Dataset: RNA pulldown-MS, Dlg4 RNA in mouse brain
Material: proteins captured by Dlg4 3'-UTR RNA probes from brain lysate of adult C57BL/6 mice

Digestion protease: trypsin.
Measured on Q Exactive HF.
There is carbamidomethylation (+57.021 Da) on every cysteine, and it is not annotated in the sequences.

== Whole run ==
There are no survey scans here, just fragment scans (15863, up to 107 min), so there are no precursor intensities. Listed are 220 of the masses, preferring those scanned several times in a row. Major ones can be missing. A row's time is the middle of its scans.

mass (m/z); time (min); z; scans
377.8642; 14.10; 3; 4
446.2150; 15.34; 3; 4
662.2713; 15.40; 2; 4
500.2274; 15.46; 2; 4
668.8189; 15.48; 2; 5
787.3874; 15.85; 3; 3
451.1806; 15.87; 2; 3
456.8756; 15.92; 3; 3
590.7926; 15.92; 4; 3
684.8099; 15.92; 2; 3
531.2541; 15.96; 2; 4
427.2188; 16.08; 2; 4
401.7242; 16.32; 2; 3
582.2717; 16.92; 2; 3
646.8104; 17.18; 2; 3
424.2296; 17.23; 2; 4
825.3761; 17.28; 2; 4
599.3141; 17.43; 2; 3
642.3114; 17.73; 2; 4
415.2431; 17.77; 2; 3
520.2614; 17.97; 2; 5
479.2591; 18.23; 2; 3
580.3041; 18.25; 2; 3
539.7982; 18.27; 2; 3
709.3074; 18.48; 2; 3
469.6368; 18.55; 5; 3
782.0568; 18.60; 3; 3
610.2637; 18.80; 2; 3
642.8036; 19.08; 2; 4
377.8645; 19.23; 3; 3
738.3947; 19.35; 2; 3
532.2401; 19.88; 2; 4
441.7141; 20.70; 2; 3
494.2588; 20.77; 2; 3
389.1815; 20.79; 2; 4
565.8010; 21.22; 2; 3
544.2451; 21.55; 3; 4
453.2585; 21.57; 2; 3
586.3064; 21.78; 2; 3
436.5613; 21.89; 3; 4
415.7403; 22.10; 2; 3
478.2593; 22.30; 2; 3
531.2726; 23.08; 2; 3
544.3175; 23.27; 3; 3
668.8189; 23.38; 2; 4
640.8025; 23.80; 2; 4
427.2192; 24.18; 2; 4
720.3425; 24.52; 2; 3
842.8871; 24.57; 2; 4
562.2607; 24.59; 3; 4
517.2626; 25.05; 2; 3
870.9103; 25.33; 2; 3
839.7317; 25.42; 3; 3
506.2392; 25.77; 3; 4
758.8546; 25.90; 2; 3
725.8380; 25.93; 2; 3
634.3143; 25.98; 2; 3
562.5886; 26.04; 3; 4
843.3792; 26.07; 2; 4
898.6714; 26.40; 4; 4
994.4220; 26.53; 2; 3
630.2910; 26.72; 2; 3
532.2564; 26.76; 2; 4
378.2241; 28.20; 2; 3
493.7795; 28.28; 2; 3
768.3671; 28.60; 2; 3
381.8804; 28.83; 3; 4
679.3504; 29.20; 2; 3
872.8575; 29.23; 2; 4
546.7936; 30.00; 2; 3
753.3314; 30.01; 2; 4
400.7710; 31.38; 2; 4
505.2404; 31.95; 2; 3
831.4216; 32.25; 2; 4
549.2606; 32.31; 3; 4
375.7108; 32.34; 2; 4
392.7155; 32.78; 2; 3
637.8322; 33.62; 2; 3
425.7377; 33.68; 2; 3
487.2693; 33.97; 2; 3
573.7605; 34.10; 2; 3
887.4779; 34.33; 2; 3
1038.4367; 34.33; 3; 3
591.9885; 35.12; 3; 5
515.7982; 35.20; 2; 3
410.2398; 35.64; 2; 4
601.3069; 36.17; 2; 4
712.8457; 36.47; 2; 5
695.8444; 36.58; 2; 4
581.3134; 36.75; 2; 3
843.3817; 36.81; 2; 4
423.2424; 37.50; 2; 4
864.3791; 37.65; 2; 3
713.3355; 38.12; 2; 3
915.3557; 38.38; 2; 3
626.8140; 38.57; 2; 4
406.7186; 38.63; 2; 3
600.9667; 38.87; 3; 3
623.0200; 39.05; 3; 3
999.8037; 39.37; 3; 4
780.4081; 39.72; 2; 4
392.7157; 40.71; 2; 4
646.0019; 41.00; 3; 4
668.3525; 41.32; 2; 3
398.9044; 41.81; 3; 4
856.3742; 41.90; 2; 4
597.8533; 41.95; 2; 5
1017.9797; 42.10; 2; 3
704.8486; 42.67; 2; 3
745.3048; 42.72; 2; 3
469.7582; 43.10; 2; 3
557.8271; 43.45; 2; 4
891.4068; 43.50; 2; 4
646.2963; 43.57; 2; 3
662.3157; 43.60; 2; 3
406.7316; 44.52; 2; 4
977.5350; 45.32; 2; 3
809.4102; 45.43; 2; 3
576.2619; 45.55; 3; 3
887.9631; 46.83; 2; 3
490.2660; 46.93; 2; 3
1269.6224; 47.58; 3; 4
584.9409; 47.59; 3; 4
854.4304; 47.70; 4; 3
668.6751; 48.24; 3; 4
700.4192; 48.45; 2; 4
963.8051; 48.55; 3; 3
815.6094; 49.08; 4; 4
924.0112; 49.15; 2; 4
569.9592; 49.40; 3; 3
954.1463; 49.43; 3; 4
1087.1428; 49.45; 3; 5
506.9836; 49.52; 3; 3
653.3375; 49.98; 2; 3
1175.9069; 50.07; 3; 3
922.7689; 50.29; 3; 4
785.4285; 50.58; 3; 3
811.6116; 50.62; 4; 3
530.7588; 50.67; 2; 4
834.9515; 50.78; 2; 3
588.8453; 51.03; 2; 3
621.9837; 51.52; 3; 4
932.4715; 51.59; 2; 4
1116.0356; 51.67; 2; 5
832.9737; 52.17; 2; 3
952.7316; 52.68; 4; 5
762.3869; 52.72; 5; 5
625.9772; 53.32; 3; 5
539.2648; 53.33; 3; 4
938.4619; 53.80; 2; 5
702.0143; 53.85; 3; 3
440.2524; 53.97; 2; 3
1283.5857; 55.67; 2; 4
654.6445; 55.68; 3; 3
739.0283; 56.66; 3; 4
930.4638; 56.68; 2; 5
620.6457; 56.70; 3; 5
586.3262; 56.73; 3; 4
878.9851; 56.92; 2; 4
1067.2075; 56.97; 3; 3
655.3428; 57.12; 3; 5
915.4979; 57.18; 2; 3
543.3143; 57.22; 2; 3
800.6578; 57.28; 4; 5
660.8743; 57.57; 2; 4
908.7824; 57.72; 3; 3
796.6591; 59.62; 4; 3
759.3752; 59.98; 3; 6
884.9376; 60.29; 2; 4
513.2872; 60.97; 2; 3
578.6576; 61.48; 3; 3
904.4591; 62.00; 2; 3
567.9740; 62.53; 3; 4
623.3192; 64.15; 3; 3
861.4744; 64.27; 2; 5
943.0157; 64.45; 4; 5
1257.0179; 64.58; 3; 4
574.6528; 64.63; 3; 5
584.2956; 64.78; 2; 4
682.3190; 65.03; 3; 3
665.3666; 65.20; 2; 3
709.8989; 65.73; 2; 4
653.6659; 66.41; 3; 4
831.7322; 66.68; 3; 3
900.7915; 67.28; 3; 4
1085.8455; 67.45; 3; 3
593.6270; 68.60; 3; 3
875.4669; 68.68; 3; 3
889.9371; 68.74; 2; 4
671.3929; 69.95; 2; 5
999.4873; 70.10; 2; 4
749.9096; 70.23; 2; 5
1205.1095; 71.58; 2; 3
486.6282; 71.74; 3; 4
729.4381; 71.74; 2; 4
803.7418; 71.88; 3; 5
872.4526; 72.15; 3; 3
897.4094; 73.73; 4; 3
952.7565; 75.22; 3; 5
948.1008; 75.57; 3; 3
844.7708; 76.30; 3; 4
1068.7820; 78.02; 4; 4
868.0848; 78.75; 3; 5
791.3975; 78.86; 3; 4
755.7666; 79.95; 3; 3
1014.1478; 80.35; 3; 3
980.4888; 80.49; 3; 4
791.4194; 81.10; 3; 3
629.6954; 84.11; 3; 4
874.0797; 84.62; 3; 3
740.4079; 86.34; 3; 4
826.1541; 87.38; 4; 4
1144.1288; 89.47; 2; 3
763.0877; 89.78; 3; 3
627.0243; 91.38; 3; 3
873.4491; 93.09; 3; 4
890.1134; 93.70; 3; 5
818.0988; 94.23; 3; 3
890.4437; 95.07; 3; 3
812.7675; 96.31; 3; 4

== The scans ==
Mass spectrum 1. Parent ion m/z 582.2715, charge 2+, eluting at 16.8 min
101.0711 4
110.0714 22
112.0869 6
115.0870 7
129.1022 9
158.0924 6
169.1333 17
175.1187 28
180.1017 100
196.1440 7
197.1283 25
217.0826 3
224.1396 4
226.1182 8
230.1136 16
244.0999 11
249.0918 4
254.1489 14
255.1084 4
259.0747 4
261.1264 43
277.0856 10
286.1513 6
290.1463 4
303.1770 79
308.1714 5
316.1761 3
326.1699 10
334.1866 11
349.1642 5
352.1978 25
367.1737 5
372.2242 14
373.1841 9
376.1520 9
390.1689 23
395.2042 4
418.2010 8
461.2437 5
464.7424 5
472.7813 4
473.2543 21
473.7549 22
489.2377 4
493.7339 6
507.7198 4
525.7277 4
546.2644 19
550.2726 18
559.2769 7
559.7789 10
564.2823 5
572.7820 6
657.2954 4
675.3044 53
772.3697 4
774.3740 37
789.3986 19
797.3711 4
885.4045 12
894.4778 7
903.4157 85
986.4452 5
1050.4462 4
Candidate sequences:
1) LM(ox)EVEQDQR [99%]
Source protein: CaM kinase-like vesicle-associated protein (Camkv, Q3UHL1)
Peak identities: 101.07 is immonium Q, 112.09 is immonium R-NH3, 158.09 is y1-NH3, 175.12 is y1, 197.13 is b2-CH4SO, 249.09 is internal M(ox)E-CO, 259.07 is internal M(ox)E-H2O, 261.13 is b2, 277.09 is internal M(ox)E, 286.15 is y2-NH3, 303.18 is y2, 326.17 is b3-CH4SO, 376.15 is internal M(ox)EV, 390.17 is b3, 418.20 is y3, 461.24 is a4, 489.24 is b4, 525.73 is y8++, 546.26 is y4, 550.27 is parent-CH4SO++, 657.30 is y5-H2O, 675.30 is y5, 774.37 is y6, 797.37 is b7-CH4SO, 885.40 is y7-H2O, 903.42 is y7, 1050.45 is y8

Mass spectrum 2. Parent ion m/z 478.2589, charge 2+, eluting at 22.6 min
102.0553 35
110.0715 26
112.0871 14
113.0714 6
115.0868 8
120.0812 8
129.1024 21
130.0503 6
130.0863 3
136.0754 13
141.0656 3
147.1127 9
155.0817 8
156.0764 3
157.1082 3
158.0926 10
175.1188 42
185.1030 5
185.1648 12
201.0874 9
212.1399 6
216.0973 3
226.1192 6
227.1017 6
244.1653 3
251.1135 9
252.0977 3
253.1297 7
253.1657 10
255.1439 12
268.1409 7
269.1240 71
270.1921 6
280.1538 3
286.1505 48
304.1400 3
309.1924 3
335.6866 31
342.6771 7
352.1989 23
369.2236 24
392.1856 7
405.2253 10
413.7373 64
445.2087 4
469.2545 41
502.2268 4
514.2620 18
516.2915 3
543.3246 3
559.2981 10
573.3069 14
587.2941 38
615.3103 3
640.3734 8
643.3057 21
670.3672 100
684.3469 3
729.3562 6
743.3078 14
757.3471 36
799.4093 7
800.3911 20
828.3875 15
Candidate sequences:
1) ERPGFPPR [99%]
Source protein: Ras GTPase-activating protein-binding protein 2 (G3bp2, P97379)
Peak identities: 102.06 is a1, 112.09 is immonium R-NH3, 120.08 is immonium F, 155.08 is internal PG, 157.11 is y1-H2O, 158.09 is y1-NH3, 175.12 is y1, 255.14 is y2-NH3, 268.14 is b2-H2O, 269.12 is b2-NH3, 286.15 is b2, 335.69 is y6++, 342.68 is b6++, 352.20 is y3-NH3, 369.22 is y3, 405.23 is y7-NH3++, 413.74 is y7++, 469.25 is parent-H2O++, 516.29 is y4, 559.30 is a5, 587.29 is b5, 670.37 is y6, 684.35 is b6

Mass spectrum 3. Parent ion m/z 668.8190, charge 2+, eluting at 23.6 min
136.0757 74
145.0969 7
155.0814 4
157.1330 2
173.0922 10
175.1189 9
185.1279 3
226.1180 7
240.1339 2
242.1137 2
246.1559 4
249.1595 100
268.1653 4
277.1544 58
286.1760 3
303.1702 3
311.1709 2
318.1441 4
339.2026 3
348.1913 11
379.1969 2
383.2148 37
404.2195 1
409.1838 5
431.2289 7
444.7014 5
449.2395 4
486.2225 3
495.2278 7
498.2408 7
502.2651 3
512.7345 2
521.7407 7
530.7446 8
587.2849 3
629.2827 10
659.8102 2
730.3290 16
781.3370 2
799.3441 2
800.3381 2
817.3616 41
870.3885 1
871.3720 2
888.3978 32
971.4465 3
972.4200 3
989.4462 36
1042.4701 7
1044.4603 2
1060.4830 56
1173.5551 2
Candidate sequences:
1) YLATASTMDHAR [99%]
Source protein: Myelin basic protein (Mbp, P04370)
Peak identities: 136.08 is immonium Y, 145.10 is internal AT-CO, 155.08 is internal AT-H2O, 157.13 is internal LA-CO, 173.09 is internal AT, 175.12 is y1, 185.13 is internal LA, 246.16 is y2, 249.16 is a2, 268.17 is internal LAT-H2O, 277.15 is b2, 286.18 is internal LAT, 348.19 is b3, 383.21 is y3, 409.18 is y7++, 431.23 is b4-H2O, 444.70 is y8++, 449.24 is b4, 486.22 is y9-H2O++, 495.23 is y9++, 498.24 is y4, 502.27 is b5-H2O, 521.74 is y10-H2O++, 530.74 is y10++, 587.28 is y11++, 629.28 is y5, 659.81 is parent-H2O++, 730.33 is y6, 799.34 is y7-H2O, 800.34 is y7-NH3, 817.36 is y7, 870.39 is y8-H2O, 871.37 is y8-NH3, 888.40 is y8, 972.42 is y9-NH3, 989.45 is y9, 1042.47 is y10-H2O, 1060.48 is y10

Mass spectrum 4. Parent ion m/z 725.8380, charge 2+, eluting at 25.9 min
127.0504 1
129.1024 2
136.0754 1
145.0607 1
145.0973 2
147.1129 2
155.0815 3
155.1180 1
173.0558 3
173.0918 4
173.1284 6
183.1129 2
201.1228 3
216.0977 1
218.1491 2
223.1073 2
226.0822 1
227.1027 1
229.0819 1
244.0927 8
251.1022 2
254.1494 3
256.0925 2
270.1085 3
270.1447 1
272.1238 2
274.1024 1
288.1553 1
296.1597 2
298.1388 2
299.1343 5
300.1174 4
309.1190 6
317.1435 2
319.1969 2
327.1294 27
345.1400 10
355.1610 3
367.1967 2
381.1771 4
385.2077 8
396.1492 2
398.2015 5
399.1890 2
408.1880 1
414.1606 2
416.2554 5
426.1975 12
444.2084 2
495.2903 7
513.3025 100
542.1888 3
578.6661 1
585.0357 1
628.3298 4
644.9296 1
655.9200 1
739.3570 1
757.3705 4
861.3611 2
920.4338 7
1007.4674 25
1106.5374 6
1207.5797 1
Candidate sequences:
1) GDATVSYEDPPTAK [99%]
Source protein: RNA-binding protein EWS (Ewsr1, Q61545)
Peak identities: 129.10 is y1-H2O, 136.08 is immonium Y, 145.06 is a2, 145.10 is internal AT-CO, 147.11 is y1, 155.08 is internal AT-H2O, 173.06 is b2, 173.09 is internal AT, 201.12 is y2-NH3, 216.10 is a3, 218.15 is y2, 223.11 is internal SY-CO, 226.08 is b3-H2O, 244.09 is b3, 251.10 is internal SY, 270.14 is internal PTA, 288.16 is internal TVS, 296.16 is internal PPT, 317.14 is a4, 319.20 is y3, 327.13 is b4-H2O, 345.14 is b4, 367.20 is internal PPTA, 426.20 is b5-H2O, 444.21 is b5, 495.29 is y5-H2O, 513.30 is y5, 628.33 is y6, 739.36 is y7-H2O, 757.37 is y7, 920.43 is y8, 1007.47 is y9, 1106.54 is y10, 1207.58 is y11

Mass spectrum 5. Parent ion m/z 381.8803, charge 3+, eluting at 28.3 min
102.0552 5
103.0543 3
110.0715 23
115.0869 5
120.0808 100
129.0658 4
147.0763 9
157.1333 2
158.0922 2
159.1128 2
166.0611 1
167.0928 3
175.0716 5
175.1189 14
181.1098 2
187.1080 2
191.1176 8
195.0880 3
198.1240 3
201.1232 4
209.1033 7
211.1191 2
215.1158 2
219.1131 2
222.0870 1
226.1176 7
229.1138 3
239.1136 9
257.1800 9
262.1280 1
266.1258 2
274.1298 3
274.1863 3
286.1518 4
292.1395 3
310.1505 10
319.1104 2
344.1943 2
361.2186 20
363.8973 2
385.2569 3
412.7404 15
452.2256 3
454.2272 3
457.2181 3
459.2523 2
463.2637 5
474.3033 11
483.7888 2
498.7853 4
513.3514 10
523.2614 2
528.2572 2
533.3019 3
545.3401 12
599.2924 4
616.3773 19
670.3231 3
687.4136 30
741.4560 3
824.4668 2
Candidate sequences:
1) FATHAAALSVR [99%]
Source protein: Splicing factor, proline- and glutamine-rich (Sfpq, Q8VIJ6)
Peak identities: 110.07 is immonium H, 120.08 is immonium F, 158.09 is y1-NH3, 159.11 is internal SV-CO, 175.12 is y1, 181.11 is internal HA-CO, 187.11 is internal SV, 191.12 is a2, 201.12 is internal LS, 209.10 is internal HA, 211.12 is internal TH-CO, 219.11 is b2, 229.11 is b4++, 239.11 is internal TH, 274.19 is y2, 292.14 is internal ATH-H2O, 310.15 is internal ATH, 344.19 is y3-NH3, 361.22 is y3, 412.74 is y8++, 457.22 is b4, 463.26 is y9++, 474.30 is y4, 498.79 is y10++, 528.26 is b5, 545.34 is y5, 599.29 is b6, 616.38 is y6, 670.32 is b7, 687.41 is y7, 824.47 is y8

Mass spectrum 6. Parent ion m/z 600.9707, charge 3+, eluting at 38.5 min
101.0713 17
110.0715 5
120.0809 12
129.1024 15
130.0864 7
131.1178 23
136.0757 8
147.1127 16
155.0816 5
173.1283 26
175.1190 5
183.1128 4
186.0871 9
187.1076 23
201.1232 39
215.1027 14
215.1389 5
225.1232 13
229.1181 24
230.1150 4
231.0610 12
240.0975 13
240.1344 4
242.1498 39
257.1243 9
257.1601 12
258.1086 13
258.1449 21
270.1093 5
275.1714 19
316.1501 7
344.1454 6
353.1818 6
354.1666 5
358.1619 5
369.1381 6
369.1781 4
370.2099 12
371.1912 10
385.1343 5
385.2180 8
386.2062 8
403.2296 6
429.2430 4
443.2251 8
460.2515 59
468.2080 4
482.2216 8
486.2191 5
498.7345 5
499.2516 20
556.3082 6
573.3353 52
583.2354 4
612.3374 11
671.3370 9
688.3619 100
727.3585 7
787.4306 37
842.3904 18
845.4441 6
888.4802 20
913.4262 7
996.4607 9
Candidate sequences:
1) LQQELDDATVDLGQQK [99%]
Source protein: Myosin-14 (Myh14, Q6URW6)
Peak identities: 101.07 is immonium Q, 129.10 is y1-H2O, 130.09 is y1-NH3, 147.11 is y1, 173.13 is internal TV-CO, 183.11 is internal TV-H2O, 186.09 is internal GQ, 187.11 is internal VD-CO, 201.12 is internal TV, 215.10 is internal VD, 225.12 is b2-NH3, 229.12 is internal LD, 230.12 is internal QE-CO, 231.06 is internal DD, 240.10 is internal QE-H2O, 242.15 is b2, 257.12 is internal QQ, 257.16 is y2-H2O, 258.11 is internal QE, 258.14 is y2-NH3, 275.17 is y2, 316.15 is internal TVD, 344.15 is internal LDD, 353.18 is b3-NH3, 358.16 is internal ELD, 370.21 is b3, 371.19 is internal QEL, 385.22 is y7-H2O++, 386.21 is y3-NH3, 403.23 is y3, 443.23 is y4-NH3, 460.25 is y4, 482.22 is b4-NH3, 486.22 is internal QELD, 499.25 is b4, 556.31 is y5-NH3, 573.34 is y5, 612.34 is b5, 671.34 is y6-NH3, 688.36 is y6, 727.36 is b6, 787.43 is y7, 842.39 is b7, 888.48 is y8, 913.43 is b8, 996.46 is b9-H2O

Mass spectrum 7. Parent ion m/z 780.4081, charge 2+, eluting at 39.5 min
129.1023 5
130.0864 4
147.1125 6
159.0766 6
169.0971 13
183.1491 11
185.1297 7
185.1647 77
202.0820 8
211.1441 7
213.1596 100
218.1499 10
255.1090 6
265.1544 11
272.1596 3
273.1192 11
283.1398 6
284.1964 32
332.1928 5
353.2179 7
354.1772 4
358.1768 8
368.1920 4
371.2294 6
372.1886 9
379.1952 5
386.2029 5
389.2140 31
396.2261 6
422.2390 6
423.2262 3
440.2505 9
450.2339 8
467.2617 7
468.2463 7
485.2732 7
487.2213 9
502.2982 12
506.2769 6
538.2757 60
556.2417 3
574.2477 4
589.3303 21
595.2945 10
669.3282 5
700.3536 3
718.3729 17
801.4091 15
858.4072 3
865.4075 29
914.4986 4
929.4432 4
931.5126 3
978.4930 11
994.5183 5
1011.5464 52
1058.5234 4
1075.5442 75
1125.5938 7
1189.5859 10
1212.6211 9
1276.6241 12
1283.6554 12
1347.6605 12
Candidate sequences:
1) VLASNPIM(ox)ESIGNAK [99%]
Source protein: Unconventional myosin-Va (Myo5a, Q99104)
Peak identities: 129.10 is y1-H2O, 130.09 is y1-NH3, 147.11 is y1, 159.08 is internal AS, 183.15 is internal PI-CO, 185.13 is internal LA, 185.16 is a2, 202.08 is internal SN, 211.14 is internal PI, 213.16 is b2, 218.15 is y2, 255.11 is internal ASN-H2O, 272.16 is internal LAS, 273.12 is internal ASN, 284.20 is b3, 332.19 is y3, 353.22 is b4-H2O, 358.18 is internal PIM(ox), 371.23 is b4, 372.19 is y4-NH3, 386.20 is internal LASN, 389.21 is y4, 467.26 is b5-H2O, 468.25 is b5-NH3, 485.27 is b5, 487.22 is internal PIM(ox)E, 502.30 is y5, 506.28 is y10-CH4SO++, 538.28 is y10++, 589.33 is y6, 595.29 is y11++, 718.37 is y7, 801.41 is y8-CH4SO, 865.41 is y8, 914.50 is y9-CH4SO, 978.49 is y9, 994.52 is b10-CH4SO, 1011.55 is y10-CH4SO, 1058.52 is b10, 1075.54 is y10, 1125.59 is y11-CH4SO, 1189.59 is y11, 1212.62 is y12-CH4SO, 1276.62 is y12, 1283.66 is y13-CH4SO, 1347.66 is y13

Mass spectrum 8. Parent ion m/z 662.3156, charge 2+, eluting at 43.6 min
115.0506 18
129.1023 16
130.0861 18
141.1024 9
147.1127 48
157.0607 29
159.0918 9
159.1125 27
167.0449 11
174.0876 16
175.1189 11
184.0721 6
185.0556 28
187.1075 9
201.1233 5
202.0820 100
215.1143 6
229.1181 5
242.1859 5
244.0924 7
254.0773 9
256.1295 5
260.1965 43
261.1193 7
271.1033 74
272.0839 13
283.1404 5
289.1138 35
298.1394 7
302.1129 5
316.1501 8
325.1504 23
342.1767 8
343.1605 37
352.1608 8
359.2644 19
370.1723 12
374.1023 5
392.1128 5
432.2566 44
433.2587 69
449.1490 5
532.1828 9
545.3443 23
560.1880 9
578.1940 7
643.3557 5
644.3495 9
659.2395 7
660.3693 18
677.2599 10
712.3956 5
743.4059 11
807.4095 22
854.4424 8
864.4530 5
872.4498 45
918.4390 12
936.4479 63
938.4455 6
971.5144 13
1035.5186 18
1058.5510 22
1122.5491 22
Candidate sequences:
1) SNSVEM(ox)DWVLK [99%]
Source protein: Heterogeneous nuclear ribonucleoprotein H2 (Hnrnph2, P70333)
Peak identities: 129.10 is y1-H2O, 130.09 is y1-NH3, 147.11 is y1, 159.09 is immonium W, 159.11 is internal SV-CO, 174.09 is a2, 184.07 is b2-H2O, 185.06 is b2-NH3, 187.11 is internal SV, 201.12 is internal VE-CO, 202.08 is b2, 229.12 is internal VE, 242.19 is y2-H2O, 260.20 is y2, 261.12 is a3, 271.10 is b3-H2O, 272.08 is b3-NH3, 289.11 is b3, 298.14 is internal SVE-H2O, 302.11 is internal DW, 316.15 is internal SVE, 359.26 is y3, 370.17 is b4-H2O, 374.10 is internal EM(ox)D-H2O, 392.11 is internal EM(ox)D, 449.15 is internal M(ox)DW, 545.34 is y4, 578.19 is internal EM(ox)DW, 660.37 is y5, 743.41 is y6-CH4SO, 807.41 is y6, 872.45 is y7-CH4SO, 918.44 is y7-H2O, 936.45 is y7, 971.51 is y8-CH4SO, 1035.52 is y8, 1058.55 is y9-CH4SO, 1122.55 is y9

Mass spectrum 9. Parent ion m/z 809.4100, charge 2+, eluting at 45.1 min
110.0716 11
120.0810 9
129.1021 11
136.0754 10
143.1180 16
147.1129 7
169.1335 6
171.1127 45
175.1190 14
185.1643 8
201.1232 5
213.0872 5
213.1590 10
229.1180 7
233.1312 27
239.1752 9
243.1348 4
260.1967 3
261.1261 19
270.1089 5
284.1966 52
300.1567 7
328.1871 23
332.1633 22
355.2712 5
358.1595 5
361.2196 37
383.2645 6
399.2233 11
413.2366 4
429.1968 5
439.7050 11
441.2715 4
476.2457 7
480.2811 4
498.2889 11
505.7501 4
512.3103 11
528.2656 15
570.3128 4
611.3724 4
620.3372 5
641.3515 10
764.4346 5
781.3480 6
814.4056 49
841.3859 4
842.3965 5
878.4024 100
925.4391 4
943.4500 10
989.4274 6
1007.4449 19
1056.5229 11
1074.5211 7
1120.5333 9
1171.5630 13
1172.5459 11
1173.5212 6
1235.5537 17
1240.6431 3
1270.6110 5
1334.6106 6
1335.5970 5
Candidate sequences:
1) AVLVDLEPGTM(ox)DSVR [99%]
Source protein: Tubulin beta-4B chain (Tubb4b, P68372) (or a close relative)
Peak identities: 143.12 is a2, 171.11 is b2, 175.12 is y1, 185.16 is internal VL-CO, 201.12 is internal DL-CO, 213.16 is internal VL, 229.12 is internal DL, 243.13 is internal LE, 284.20 is b3, 328.19 is internal LVD, 355.27 is a4, 358.16 is internal DLE, 361.22 is y3, 383.26 is b4, 439.71 is y8++, 441.27 is internal LVDL, 476.25 is y4, 480.28 is b5-H2O, 498.29 is b5, 611.37 is b6, 781.35 is y7, 814.41 is y8-CH4SO, 878.40 is y8, 943.45 is y9-CH4SO, 989.43 is y9-H2O, 1007.44 is y9, 1120.53 is y10, 1171.56 is y11-CH4SO, 1235.55 is y11

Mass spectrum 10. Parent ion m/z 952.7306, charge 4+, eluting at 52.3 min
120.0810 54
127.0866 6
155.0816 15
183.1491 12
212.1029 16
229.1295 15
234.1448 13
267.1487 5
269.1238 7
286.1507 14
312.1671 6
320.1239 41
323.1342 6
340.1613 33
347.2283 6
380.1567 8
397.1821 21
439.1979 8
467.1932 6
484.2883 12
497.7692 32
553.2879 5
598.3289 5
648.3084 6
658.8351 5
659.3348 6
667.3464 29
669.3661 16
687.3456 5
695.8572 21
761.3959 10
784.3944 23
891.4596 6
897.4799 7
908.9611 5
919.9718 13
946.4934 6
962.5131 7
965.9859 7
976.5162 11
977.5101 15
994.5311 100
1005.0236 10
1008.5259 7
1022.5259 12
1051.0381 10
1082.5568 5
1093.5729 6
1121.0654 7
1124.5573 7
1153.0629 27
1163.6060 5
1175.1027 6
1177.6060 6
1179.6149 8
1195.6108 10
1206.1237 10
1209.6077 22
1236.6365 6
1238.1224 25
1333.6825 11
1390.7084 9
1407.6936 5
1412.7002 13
Candidate sequences:
1) GDFFPPERPQQLPHGLGGIGM(ox)GLGPGGQPIDANHLSK [99%]
Source protein: Heterogeneous nuclear ribonucleoprotein M (Hnrnpm, Q9D0E1)
Peak identities: 120.08 is immonium F, 127.09 is internal GP-CO, 155.08 is internal GP, 212.10 is internal GPG, 234.14 is y2, 269.12 is internal GPGG, 286.15 is internal ER, 320.12 is b3, 340.16 is internal PGGQ, 347.23 is y3, 439.20 is a4, 467.19 is b4, 484.29 is y4, 497.77 is y9++, 553.29 is y10-NH3++, 598.33 is y5, 648.31 is internal PIDANH, 658.84 is y13-NH3++, 659.33 is y13-NH3++ 13C, 667.35 is y13++, 669.37 is y6, 687.35 is y14-NH3++, 695.86 is y14++, 784.39 is y7, 897.48 is y8, 908.96 is b16++, 965.99 is b18++, 976.52 is y9-H2O, 977.51 is y9-NH3, 994.53 is y9, 1022.53 is b19++, 1051.04 is b20++, 1124.56 is b21++, 1153.06 is b22++, 1163.61 is y34+++, 1179.61 is y11, 1209.61 is b23++, 1236.64 is y12, 1238.12 is b24++, 1333.68 is y13, 1390.71 is y14, 1407.69 is b28++, 1412.70 is b12

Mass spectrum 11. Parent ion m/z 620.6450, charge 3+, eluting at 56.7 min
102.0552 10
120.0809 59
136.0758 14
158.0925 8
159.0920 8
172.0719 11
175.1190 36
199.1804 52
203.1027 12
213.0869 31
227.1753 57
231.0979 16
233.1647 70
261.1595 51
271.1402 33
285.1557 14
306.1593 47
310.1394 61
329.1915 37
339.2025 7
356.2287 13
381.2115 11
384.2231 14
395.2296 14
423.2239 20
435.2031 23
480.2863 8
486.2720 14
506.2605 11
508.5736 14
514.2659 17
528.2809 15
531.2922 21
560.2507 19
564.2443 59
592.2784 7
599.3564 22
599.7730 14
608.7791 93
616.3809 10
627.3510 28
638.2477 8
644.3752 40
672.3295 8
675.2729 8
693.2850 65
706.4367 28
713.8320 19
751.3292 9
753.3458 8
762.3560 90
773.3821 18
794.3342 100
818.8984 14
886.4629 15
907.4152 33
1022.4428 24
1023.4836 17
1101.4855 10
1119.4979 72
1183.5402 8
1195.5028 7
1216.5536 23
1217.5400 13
Candidate sequences:
1) LFVGNLPPDITEEEMR [99%]
Source protein: Non-POU domain-containing octamer-binding protein (Nono, Q99K48)
Peak identities: 102.06 is immonium E, 120.08 is immonium F, 158.09 is y1-NH3, 172.07 is internal GN, 175.12 is y1, 203.10 is internal TE-CO, 213.09 is internal PD, 231.10 is internal TE, 233.16 is a2, 261.16 is b2, 271.14 is internal VGN, 285.16 is internal GNL, 306.16 is y2, 310.14 is internal PPD, 384.22 is internal VGNL, 423.22 is internal LPPD, 435.20 is y3, 514.27 is b5-NH3, 531.29 is b5, 560.25 is y9++, 564.24 is y4, 599.77 is y10-H2O++, 608.78 is y10++, 616.38 is a6, 627.35 is b6-NH3, 644.38 is b6, 675.27 is y5-H2O, 693.29 is y5, 713.83 is y12-NH3++, 794.33 is y6, 907.42 is y7, 1022.44 is y8, 1101.49 is y9-H2O, 1119.50 is y9, 1216.55 is y10

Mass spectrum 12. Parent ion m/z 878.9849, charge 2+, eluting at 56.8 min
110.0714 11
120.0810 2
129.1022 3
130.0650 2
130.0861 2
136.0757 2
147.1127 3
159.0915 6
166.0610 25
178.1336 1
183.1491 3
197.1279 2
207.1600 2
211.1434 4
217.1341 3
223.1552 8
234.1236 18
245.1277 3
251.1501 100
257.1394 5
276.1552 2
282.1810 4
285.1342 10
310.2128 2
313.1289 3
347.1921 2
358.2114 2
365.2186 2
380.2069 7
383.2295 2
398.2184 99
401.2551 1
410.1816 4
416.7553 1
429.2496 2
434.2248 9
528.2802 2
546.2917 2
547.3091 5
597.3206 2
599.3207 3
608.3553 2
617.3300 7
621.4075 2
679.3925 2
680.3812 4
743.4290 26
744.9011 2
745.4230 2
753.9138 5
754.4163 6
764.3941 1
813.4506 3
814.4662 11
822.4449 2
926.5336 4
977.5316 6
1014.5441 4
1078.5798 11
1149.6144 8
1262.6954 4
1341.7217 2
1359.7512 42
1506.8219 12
Candidate sequences:
1) IHFPLATYAPVISAEK [99%]
Source protein: Tubulin alpha-1A chain (Tuba1a, P68369) (or a close relative)
Peak identities: 110.07 is immonium H, 120.08 is immonium F, 129.10 is y1-H2O, 130.09 is y1-NH3, 136.08 is immonium Y, 147.11 is y1, 183.15 is internal PL-CO, 197.13 is internal PV, 211.14 is internal PL, 217.13 is internal FP-CO, 223.16 is a2, 245.13 is internal FP, 251.15 is b2, 257.14 is internal HF-CO, 276.16 is y2, 282.18 is internal PLA, 285.13 is internal HF, 310.21 is internal PVI, 347.19 is y3, 358.21 is internal FPL, 380.21 is b3-H2O, 383.23 is internal PLAT, 398.22 is b3, 429.25 is internal FPLA, 434.22 is y4, 546.29 is internal PLATY, 547.31 is y5, 597.32 is internal PVISAE, 608.36 is b5, 617.33 is internal PLATYA, 679.39 is b6, 680.38 is y13++, 743.43 is y7, 744.90 is y14-H2O++, 753.91 is y14++, 754.42 is y14++ 13C, 814.47 is y8, 822.44 is y15++, 977.53 is y9, 1014.54 is b9, 1078.58 is y10, 1149.61 is y11, 1262.70 is y12, 1359.75 is y13, 1506.82 is y14

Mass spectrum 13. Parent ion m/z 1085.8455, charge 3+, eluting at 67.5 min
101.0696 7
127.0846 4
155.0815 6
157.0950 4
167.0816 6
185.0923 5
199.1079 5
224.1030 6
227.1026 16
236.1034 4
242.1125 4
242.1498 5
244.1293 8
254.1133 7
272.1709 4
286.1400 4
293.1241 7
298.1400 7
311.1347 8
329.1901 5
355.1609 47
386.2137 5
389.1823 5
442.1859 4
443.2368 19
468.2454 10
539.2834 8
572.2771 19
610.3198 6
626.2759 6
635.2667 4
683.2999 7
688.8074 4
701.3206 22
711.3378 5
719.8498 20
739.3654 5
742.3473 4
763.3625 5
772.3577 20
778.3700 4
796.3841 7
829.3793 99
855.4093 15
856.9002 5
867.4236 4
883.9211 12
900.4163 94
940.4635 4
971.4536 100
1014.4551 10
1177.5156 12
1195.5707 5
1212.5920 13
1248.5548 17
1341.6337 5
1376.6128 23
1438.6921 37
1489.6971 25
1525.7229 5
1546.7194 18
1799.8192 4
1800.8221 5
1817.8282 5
Candidate sequences:
1) DSLGDFIEHYAQLGPSSPEQLAAGAEEGGGPR [99%]
Source protein: Transcriptional regulator protein Pur-beta (Purb, O35295)
Peak identities: 101.07 is immonium Q, 155.08 is internal GP, 167.08 is internal PS-H2O, 185.09 is internal PS, 199.11 is internal PE-CO, 224.10 is internal GPS-H2O, 227.10 is internal PE, 242.11 is internal GPS, 242.15 is internal QL, 272.17 is y2, 286.14 is internal LGD, 298.14 is b3-H2O, 329.19 is y3, 355.16 is b4-H2O, 386.21 is y4, 443.24 is y5, 468.25 is internal PEQL, 539.28 is internal PEQLA, 572.28 is y6, 610.32 is internal PEQLAA, 626.28 is internal PSSPEQ, 635.27 is b6, 688.81 is b12++, 701.32 is y7, 711.34 is y15-NH3++, 719.85 is y15++, 763.36 is y16++, 772.36 is y8, 829.38 is y9, 855.41 is y18++, 856.90 is b16-H2O++, 883.92 is y19++, 900.42 is y10, 940.46 is y20++, 971.45 is y11, 1014.46 is b9, 1177.52 is b10, 1195.57 is y13-NH3, 1212.59 is y13, 1248.55 is b11, 1341.63 is y14, 1376.61 is b12, 1438.69 is y15, 1489.70 is b13, 1525.72 is y16, 1546.72 is b14, 1799.82 is b17-H2O, 1800.82 is b17-NH3, 1817.83 is b17

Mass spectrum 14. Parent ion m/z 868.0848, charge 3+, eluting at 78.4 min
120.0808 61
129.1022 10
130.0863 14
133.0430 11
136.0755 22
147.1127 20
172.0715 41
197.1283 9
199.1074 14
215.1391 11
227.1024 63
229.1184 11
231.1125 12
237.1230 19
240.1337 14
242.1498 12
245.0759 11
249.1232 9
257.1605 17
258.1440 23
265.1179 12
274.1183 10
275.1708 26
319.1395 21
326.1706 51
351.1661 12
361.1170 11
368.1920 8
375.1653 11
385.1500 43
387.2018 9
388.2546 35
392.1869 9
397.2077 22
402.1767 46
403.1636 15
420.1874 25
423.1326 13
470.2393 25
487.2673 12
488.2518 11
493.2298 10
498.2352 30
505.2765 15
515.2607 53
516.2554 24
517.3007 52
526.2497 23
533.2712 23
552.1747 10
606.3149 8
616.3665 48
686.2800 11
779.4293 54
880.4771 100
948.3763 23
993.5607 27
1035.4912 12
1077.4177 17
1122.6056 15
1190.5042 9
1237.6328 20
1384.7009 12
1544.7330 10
Candidate sequences:
1) GNFTLPEVAECFDEITYVELQK [99%]
Source protein: Heterogeneous nuclear ribonucleoprotein U (Hnrnpu, Q8VEK3)
Peak identities: 120.08 is immonium F, 129.10 is y1-H2O, 130.09 is y1-NH3, 133.04 is immonium C(cam), 136.08 is immonium Y, 147.11 is y1, 172.07 is b2, 197.13 is internal TL-H2O, 199.11 is internal PE-CO, 215.14 is internal TL, 227.10 is internal PE, 229.12 is internal EV, 231.11 is internal FT-H2O, 237.12 is internal TY-CO, 242.15 is internal LQ, 245.08 is internal DE, 249.12 is internal FT, 257.16 is y2-H2O, 258.14 is y2-NH3, 265.12 is internal TY, 275.17 is y2, 319.14 is b3, 326.17 is internal PEV, 361.12 is internal AEC, 388.25 is y3, 397.21 is internal PEVA, 402.18 is b4-H2O, 403.16 is b4-NH3, 420.19 is b4, 423.13 is internal CFD, 493.23 is internal TYVE, 505.28 is a5, 515.26 is b5-H2O, 517.30 is y4, 526.25 is internal PEVAE, 533.27 is b5, 552.17 is internal ECFD, 616.37 is y5, 686.28 is internal PEVAEC, 779.43 is y6, 880.48 is y7, 993.56 is y8, 1035.49 is y17++, 1122.61 is y9, 1237.63 is y10, 1384.70 is y11, 1544.73 is y12

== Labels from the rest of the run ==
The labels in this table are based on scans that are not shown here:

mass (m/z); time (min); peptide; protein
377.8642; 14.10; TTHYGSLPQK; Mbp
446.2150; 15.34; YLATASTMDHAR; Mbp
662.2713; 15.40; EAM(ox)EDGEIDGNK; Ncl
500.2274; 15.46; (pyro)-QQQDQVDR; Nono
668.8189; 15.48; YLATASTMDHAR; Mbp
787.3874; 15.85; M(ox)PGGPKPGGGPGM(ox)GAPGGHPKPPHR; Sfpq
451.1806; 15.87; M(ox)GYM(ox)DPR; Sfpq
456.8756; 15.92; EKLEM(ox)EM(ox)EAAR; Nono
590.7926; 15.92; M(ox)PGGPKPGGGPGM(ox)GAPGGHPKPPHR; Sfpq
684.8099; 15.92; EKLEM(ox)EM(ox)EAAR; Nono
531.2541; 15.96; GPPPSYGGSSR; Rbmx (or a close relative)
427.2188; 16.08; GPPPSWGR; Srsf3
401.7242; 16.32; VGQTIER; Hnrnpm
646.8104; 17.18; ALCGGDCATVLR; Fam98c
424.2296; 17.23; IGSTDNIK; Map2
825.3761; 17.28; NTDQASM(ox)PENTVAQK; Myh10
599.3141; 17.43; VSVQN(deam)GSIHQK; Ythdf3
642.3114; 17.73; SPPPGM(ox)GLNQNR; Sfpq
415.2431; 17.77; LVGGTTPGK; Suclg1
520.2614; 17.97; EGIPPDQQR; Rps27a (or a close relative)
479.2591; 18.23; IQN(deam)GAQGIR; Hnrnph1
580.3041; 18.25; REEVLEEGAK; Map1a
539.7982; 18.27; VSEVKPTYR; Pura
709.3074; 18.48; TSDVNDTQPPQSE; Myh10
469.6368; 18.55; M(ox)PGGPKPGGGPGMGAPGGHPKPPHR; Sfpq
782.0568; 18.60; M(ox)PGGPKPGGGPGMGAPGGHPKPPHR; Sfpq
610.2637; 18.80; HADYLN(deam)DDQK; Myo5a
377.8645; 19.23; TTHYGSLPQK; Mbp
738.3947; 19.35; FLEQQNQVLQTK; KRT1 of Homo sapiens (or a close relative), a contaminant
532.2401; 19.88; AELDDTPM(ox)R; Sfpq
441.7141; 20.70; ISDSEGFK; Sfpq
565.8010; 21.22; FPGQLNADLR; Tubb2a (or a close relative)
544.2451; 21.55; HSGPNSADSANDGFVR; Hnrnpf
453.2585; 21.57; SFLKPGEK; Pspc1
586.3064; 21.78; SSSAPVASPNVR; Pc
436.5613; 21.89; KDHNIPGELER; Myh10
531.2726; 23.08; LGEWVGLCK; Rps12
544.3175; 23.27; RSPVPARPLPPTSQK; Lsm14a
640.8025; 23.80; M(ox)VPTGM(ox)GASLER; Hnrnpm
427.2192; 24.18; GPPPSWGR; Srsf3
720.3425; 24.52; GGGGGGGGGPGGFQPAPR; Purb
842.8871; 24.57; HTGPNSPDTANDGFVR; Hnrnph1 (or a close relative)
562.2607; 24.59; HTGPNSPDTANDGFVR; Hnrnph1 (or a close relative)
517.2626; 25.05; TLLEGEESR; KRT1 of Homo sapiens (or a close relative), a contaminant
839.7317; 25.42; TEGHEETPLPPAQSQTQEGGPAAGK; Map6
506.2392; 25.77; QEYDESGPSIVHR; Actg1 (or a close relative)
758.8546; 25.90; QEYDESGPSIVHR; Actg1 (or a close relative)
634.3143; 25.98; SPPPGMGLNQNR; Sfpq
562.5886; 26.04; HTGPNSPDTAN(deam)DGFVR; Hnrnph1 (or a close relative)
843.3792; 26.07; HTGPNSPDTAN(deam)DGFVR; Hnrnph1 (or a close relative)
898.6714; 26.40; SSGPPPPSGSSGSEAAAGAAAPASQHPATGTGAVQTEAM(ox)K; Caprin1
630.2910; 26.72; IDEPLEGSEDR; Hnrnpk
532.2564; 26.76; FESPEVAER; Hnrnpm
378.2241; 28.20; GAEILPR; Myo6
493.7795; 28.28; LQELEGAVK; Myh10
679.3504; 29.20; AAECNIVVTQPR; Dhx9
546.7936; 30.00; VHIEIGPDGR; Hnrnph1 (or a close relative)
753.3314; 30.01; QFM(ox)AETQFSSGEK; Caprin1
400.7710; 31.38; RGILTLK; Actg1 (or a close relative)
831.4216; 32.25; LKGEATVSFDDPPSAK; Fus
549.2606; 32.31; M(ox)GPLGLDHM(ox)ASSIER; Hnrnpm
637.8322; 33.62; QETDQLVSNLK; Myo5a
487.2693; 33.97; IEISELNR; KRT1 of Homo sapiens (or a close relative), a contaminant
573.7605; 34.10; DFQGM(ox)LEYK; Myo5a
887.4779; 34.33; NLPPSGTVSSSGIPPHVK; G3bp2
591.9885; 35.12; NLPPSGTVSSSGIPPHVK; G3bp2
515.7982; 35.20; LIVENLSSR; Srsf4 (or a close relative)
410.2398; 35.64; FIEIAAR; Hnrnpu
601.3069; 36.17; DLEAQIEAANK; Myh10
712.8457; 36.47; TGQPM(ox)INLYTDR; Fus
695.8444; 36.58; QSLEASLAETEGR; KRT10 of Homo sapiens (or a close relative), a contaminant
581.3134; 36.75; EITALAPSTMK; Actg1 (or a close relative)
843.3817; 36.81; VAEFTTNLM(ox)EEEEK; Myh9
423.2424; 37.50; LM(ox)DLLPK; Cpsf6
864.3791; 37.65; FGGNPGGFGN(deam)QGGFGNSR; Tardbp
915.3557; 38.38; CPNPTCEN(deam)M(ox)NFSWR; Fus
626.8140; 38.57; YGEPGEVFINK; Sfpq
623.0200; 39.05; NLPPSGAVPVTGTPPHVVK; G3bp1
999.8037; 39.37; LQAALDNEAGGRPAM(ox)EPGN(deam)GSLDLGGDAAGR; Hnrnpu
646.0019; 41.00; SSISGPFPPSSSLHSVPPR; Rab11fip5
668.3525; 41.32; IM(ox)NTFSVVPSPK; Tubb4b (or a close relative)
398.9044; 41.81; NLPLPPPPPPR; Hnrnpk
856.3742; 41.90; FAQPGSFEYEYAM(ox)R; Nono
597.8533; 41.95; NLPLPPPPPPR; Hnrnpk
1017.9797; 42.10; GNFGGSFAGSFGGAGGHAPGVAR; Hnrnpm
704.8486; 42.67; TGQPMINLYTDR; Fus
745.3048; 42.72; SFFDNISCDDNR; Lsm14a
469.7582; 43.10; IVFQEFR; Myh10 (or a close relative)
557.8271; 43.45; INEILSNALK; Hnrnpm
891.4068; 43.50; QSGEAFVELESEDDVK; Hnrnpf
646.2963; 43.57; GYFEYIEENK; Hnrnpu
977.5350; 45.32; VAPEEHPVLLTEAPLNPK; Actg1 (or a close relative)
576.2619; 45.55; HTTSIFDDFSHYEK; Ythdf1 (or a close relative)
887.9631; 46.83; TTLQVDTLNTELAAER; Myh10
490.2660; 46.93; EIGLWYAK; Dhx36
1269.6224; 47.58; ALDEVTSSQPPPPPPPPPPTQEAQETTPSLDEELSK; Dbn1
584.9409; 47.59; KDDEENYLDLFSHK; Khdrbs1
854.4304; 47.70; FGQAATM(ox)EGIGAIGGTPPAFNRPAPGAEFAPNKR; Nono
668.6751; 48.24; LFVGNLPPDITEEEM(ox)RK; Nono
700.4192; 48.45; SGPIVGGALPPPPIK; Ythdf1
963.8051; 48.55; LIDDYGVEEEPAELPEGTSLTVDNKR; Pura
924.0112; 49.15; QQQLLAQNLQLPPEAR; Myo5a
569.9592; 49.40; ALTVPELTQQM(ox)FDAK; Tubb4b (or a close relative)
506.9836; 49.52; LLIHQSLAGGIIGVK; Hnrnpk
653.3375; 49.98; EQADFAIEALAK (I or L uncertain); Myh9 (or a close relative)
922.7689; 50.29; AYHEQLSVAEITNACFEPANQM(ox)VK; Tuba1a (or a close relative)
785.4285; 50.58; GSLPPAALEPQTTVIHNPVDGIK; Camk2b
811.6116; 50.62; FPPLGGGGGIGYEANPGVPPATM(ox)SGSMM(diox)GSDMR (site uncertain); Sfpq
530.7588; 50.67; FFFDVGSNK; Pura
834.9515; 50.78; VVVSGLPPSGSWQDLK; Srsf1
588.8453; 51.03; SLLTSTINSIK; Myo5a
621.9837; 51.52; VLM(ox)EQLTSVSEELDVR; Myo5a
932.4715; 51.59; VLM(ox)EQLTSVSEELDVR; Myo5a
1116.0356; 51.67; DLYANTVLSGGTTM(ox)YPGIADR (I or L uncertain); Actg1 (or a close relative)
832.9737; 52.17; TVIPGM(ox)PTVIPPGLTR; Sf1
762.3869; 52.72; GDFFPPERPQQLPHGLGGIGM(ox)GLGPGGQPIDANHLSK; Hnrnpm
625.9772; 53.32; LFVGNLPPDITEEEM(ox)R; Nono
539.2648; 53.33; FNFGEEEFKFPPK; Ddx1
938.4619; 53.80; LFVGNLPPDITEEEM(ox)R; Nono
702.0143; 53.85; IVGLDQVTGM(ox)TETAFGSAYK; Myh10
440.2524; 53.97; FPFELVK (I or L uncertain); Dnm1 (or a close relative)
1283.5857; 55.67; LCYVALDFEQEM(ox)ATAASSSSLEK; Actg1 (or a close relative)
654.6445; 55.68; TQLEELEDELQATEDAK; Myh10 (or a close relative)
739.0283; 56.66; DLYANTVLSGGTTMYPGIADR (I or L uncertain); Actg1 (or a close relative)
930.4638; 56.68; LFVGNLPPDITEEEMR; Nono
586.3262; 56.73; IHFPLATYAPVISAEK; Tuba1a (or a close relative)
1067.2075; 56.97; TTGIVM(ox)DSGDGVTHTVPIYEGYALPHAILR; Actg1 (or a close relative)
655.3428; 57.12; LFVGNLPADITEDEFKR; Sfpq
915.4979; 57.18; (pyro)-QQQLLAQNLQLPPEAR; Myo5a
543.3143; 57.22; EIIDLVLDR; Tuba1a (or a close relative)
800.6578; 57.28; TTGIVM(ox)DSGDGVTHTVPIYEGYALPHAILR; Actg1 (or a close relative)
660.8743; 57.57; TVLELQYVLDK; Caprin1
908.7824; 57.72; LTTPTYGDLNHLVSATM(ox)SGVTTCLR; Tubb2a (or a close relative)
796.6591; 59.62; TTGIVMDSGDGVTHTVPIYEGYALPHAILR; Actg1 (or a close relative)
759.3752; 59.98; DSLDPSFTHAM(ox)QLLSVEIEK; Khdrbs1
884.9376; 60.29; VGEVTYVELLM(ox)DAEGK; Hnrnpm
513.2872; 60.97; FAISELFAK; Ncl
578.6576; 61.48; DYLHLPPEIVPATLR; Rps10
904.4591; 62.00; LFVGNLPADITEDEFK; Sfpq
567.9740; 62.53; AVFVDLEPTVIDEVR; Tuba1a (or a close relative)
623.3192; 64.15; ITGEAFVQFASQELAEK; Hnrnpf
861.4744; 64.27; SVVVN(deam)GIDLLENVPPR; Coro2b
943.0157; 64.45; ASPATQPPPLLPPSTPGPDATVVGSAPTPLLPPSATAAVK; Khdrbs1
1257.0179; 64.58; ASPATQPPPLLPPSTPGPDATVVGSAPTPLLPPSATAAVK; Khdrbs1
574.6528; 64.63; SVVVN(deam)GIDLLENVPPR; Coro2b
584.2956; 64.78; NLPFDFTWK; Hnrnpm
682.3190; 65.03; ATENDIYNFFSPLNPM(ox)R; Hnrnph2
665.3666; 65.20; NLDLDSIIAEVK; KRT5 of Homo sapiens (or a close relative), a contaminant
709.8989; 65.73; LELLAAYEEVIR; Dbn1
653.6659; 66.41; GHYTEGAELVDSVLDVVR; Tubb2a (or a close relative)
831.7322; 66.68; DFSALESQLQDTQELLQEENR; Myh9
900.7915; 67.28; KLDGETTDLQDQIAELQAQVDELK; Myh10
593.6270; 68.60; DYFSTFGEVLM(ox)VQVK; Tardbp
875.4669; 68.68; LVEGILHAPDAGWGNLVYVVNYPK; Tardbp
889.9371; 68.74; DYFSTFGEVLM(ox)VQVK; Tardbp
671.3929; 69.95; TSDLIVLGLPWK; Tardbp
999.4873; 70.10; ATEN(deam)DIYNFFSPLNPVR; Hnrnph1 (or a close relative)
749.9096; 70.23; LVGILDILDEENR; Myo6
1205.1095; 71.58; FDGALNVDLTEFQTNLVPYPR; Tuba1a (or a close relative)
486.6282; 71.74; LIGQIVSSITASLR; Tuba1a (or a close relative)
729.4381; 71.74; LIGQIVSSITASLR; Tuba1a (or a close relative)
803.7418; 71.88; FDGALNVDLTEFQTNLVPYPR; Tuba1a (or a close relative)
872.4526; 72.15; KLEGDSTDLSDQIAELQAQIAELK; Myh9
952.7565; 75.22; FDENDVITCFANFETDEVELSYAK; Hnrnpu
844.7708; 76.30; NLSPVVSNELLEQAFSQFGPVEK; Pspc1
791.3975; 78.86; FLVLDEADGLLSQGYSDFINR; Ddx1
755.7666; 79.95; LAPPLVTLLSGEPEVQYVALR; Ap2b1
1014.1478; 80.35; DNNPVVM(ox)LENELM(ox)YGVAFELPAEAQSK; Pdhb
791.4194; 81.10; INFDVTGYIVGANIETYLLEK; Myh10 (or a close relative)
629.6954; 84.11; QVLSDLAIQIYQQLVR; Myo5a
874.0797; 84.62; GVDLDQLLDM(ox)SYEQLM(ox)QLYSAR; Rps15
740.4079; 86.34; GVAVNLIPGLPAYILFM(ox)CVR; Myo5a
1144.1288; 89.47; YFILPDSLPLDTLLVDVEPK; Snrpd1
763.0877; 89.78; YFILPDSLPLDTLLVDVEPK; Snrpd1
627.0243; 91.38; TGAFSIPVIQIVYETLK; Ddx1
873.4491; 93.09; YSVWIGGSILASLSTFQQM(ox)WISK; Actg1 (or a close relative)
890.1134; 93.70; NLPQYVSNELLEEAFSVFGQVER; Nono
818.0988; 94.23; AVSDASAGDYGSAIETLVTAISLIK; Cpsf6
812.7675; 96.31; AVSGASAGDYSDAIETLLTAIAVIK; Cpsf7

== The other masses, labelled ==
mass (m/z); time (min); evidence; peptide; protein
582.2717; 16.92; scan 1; LM(ox)EVEQDQR; Camkv
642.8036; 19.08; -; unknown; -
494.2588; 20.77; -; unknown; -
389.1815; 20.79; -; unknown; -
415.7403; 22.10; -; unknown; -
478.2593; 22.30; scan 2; ERPGFPPR; G3bp2
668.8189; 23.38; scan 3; YLATASTMDHAR; Mbp
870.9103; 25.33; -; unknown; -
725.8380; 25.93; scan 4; GDATVSYEDPPTAK; Ewsr1
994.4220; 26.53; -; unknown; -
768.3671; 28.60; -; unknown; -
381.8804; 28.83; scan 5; FATHAAALSVR; Sfpq
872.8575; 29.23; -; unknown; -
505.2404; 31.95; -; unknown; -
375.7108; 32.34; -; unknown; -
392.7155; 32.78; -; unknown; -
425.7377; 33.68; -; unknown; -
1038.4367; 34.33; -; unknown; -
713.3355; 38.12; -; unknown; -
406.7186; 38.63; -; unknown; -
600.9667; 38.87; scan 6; LQQELDDATVDLGQQK; Myh14
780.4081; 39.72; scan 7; VLASNPIM(ox)ESIGNAK; Myo5a
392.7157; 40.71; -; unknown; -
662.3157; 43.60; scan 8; SNSVEM(ox)DWVLK; Hnrnph2
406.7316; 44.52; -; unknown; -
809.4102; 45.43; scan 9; AVLVDLEPGTM(ox)DSVR; Tubb4b (or a close relative)
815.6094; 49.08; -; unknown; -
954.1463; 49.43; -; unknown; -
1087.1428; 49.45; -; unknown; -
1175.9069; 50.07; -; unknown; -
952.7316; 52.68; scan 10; GDFFPPERPQQLPHGLGGIGM(ox)GLGPGGQPIDANHLSK; Hnrnpm
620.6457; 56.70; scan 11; LFVGNLPPDITEEEMR; Nono
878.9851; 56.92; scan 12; IHFPLATYAPVISAEK; Tuba1a (or a close relative)
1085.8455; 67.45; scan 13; DSLGDFIEHYAQLGPSSPEQLAAGAEEGGGPR; Purb
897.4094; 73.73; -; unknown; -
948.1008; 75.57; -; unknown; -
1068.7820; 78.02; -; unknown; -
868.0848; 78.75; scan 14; GNFTLPEVAECFDEITYVELQK; Hnrnpu
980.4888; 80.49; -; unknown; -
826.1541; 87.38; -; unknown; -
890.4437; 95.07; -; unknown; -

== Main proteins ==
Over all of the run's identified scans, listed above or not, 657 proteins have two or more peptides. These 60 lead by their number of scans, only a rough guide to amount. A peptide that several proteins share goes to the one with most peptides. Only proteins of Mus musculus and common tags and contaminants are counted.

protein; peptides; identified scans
Actin, cytoplasmic 2 (Actg1, P63260) (or a close relative); 38; 513
Myosin-10 (Myh10, Q61879); 151; 475
Unconventional myosin-Va (Myo5a, Q99104); 122; 317
Spectrin alpha chain, non-erythrocytic 1 (Sptan1, P16546); 168; 313
Myosin-9 (Myh9, Q8VDD5); 115; 268
Splicing factor, proline- and glutamine-rich (Sfpq, Q8VIJ6); 39; 254
Spectrin beta chain, non-erythrocytic 1 (Sptbn1, Q62261); 129; 234
Heterogeneous nuclear ribonucleoprotein M (Hnrnpm, Q9D0E1); 52; 213
Non-POU domain-containing octamer-binding protein (Nono, Q99K48); 30; 184
Myelin basic protein (Mbp, P04370); 12; 167
Tubulin beta-2A chain (Tubb2a, Q7TMM9); 27; 163
Heterogeneous nuclear ribonucleoprotein H (Hnrnph1, O35737); 19; 146
Myosin-14 (Myh14, Q6URW6); 94; 138
Ankyrin-2 (Ank2, Q8C8R3); 105; 137
Tubulin alpha-1A chain (Tuba1a, P68369) (or a close relative); 24; 136
RNA-binding protein FUS (Fus, P56959); 13; 117
Heterogeneous nuclear ribonucleoprotein U (Hnrnpu, Q8VEK3); 37; 108
Unconventional myosin-XVIIIa (Myo18a, Q9JMH9); 82; 107
Drebrin (Dbn1, Q9QXS6); 34; 103
Trypsin (P00761, Sus scrofa), a common contaminant; 8; 102
Alpha-actinin-1 (Actn1, Q7TPR4); 52; 100
Clathrin heavy chain 1 (Cltc, Q68FD5); 66; 99
ATP-dependent DNA/RNA helicase DHX36 (Dhx36, Q8VHK9); 44; 82
G-rich sequence factor 1 (Grsf1, Q8C5Q4); 25; 82
Ras GTPase-activating protein-binding protein 2 (G3bp2, P97379); 22; 82
Unconventional myosin-VI (Myo6, Q64331); 43; 79
Synapsin-1 (Syn1, O88935); 30; 79
Heterogeneous nuclear ribonucleoprotein Q (Syncrip, Q7TMK9); 26; 76
Plectin (Plec, Q9QXS1); 72; 75
ATP-dependent RNA helicase DDX1 (Ddx1, Q91VR5); 37; 75
Paraspeckle component 1 (Pspc1, Q8R326); 23; 74
KH domain-containing, RNA-binding, signal transduction-associated protein 1 (Khdrbs1, Q60749); 16; 74
DIS3-like exonuclease 2 (Dis3l2, Q8CI75); 45; 73
TAR DNA-binding protein 43 (Tardbp, Q921F2); 17; 72
Cytoplasmic dynein 1 heavy chain 1 (Dync1h1, Q9JHU4); 64; 70
Heterogeneous nuclear ribonucleoprotein U-like protein 1 (Hnrnpul1, Q8VDM6); 35; 69
Keratin, type II cytoskeletal 5 (Krt5, Q922U2), a common contaminant; 25; 69
Protein LSM14 homolog A (Lsm14a, Q8K2F8); 22; 69
Keratin, type I cytoskeletal 14 (KRT14, P02533, Homo sapiens), a common contaminant; 26; 67
Heterogeneous nuclear ribonucleoprotein K (Hnrnpk, P61979); 19; 65
Keratin, type II cytoskeletal 1 (KRT1, P04264, Homo sapiens), a common contaminant; 15; 65
Caprin-1 (Caprin1, Q60865); 18; 64
Heterogeneous nuclear ribonucleoprotein F (Hnrnpf, Q9Z2X1); 13; 63
Sodium/potassium-transporting ATPase subunit alpha-3 (Atp1a3, Q6PIC6); 38; 60
Transcriptional activator protein Pur-alpha (Pura, P42669); 16; 59
YLP motif-containing protein 1 (Ylpm1, Q9R0I7); 39; 57
Heterogeneous nuclear ribonucleoprotein H2 (Hnrnph2, P70333); 9; 56
Coronin-2B (Coro2b, Q8BH44); 23; 55
Neurabin-2 (Ppp1r9b, Q6R891); 31; 53
RNA-splicing ligase RtcB homolog (Rtcb, Q99LF4); 25; 53
Transcriptional regulator protein Pur-beta (Purb, O35295); 13; 53
SERPINE1 mRNA-binding protein 1 (Serbp1, Q9CY58); 23; 52
Keratin, type I cytoskeletal 10 (KRT10, P13645, Homo sapiens), a common contaminant; 14; 52
Neurofilament medium polypeptide (Nefm, P08553); 37; 51
RNA-binding protein 4B (Rbm4b, Q8VE92); 20; 51
Nucleolin (Ncl, P09405); 29; 50
RNA-binding motif protein, X chromosome (Rbmx, Q9WV02); 18; 50
Vesicle-fusing ATPase (Nsf, P46460); 37; 48
Myosin phosphatase Rho-interacting protein (Mprip, P97434); 37; 48
AP-2 complex subunit beta (Ap2b1, Q9DBG3); 35; 48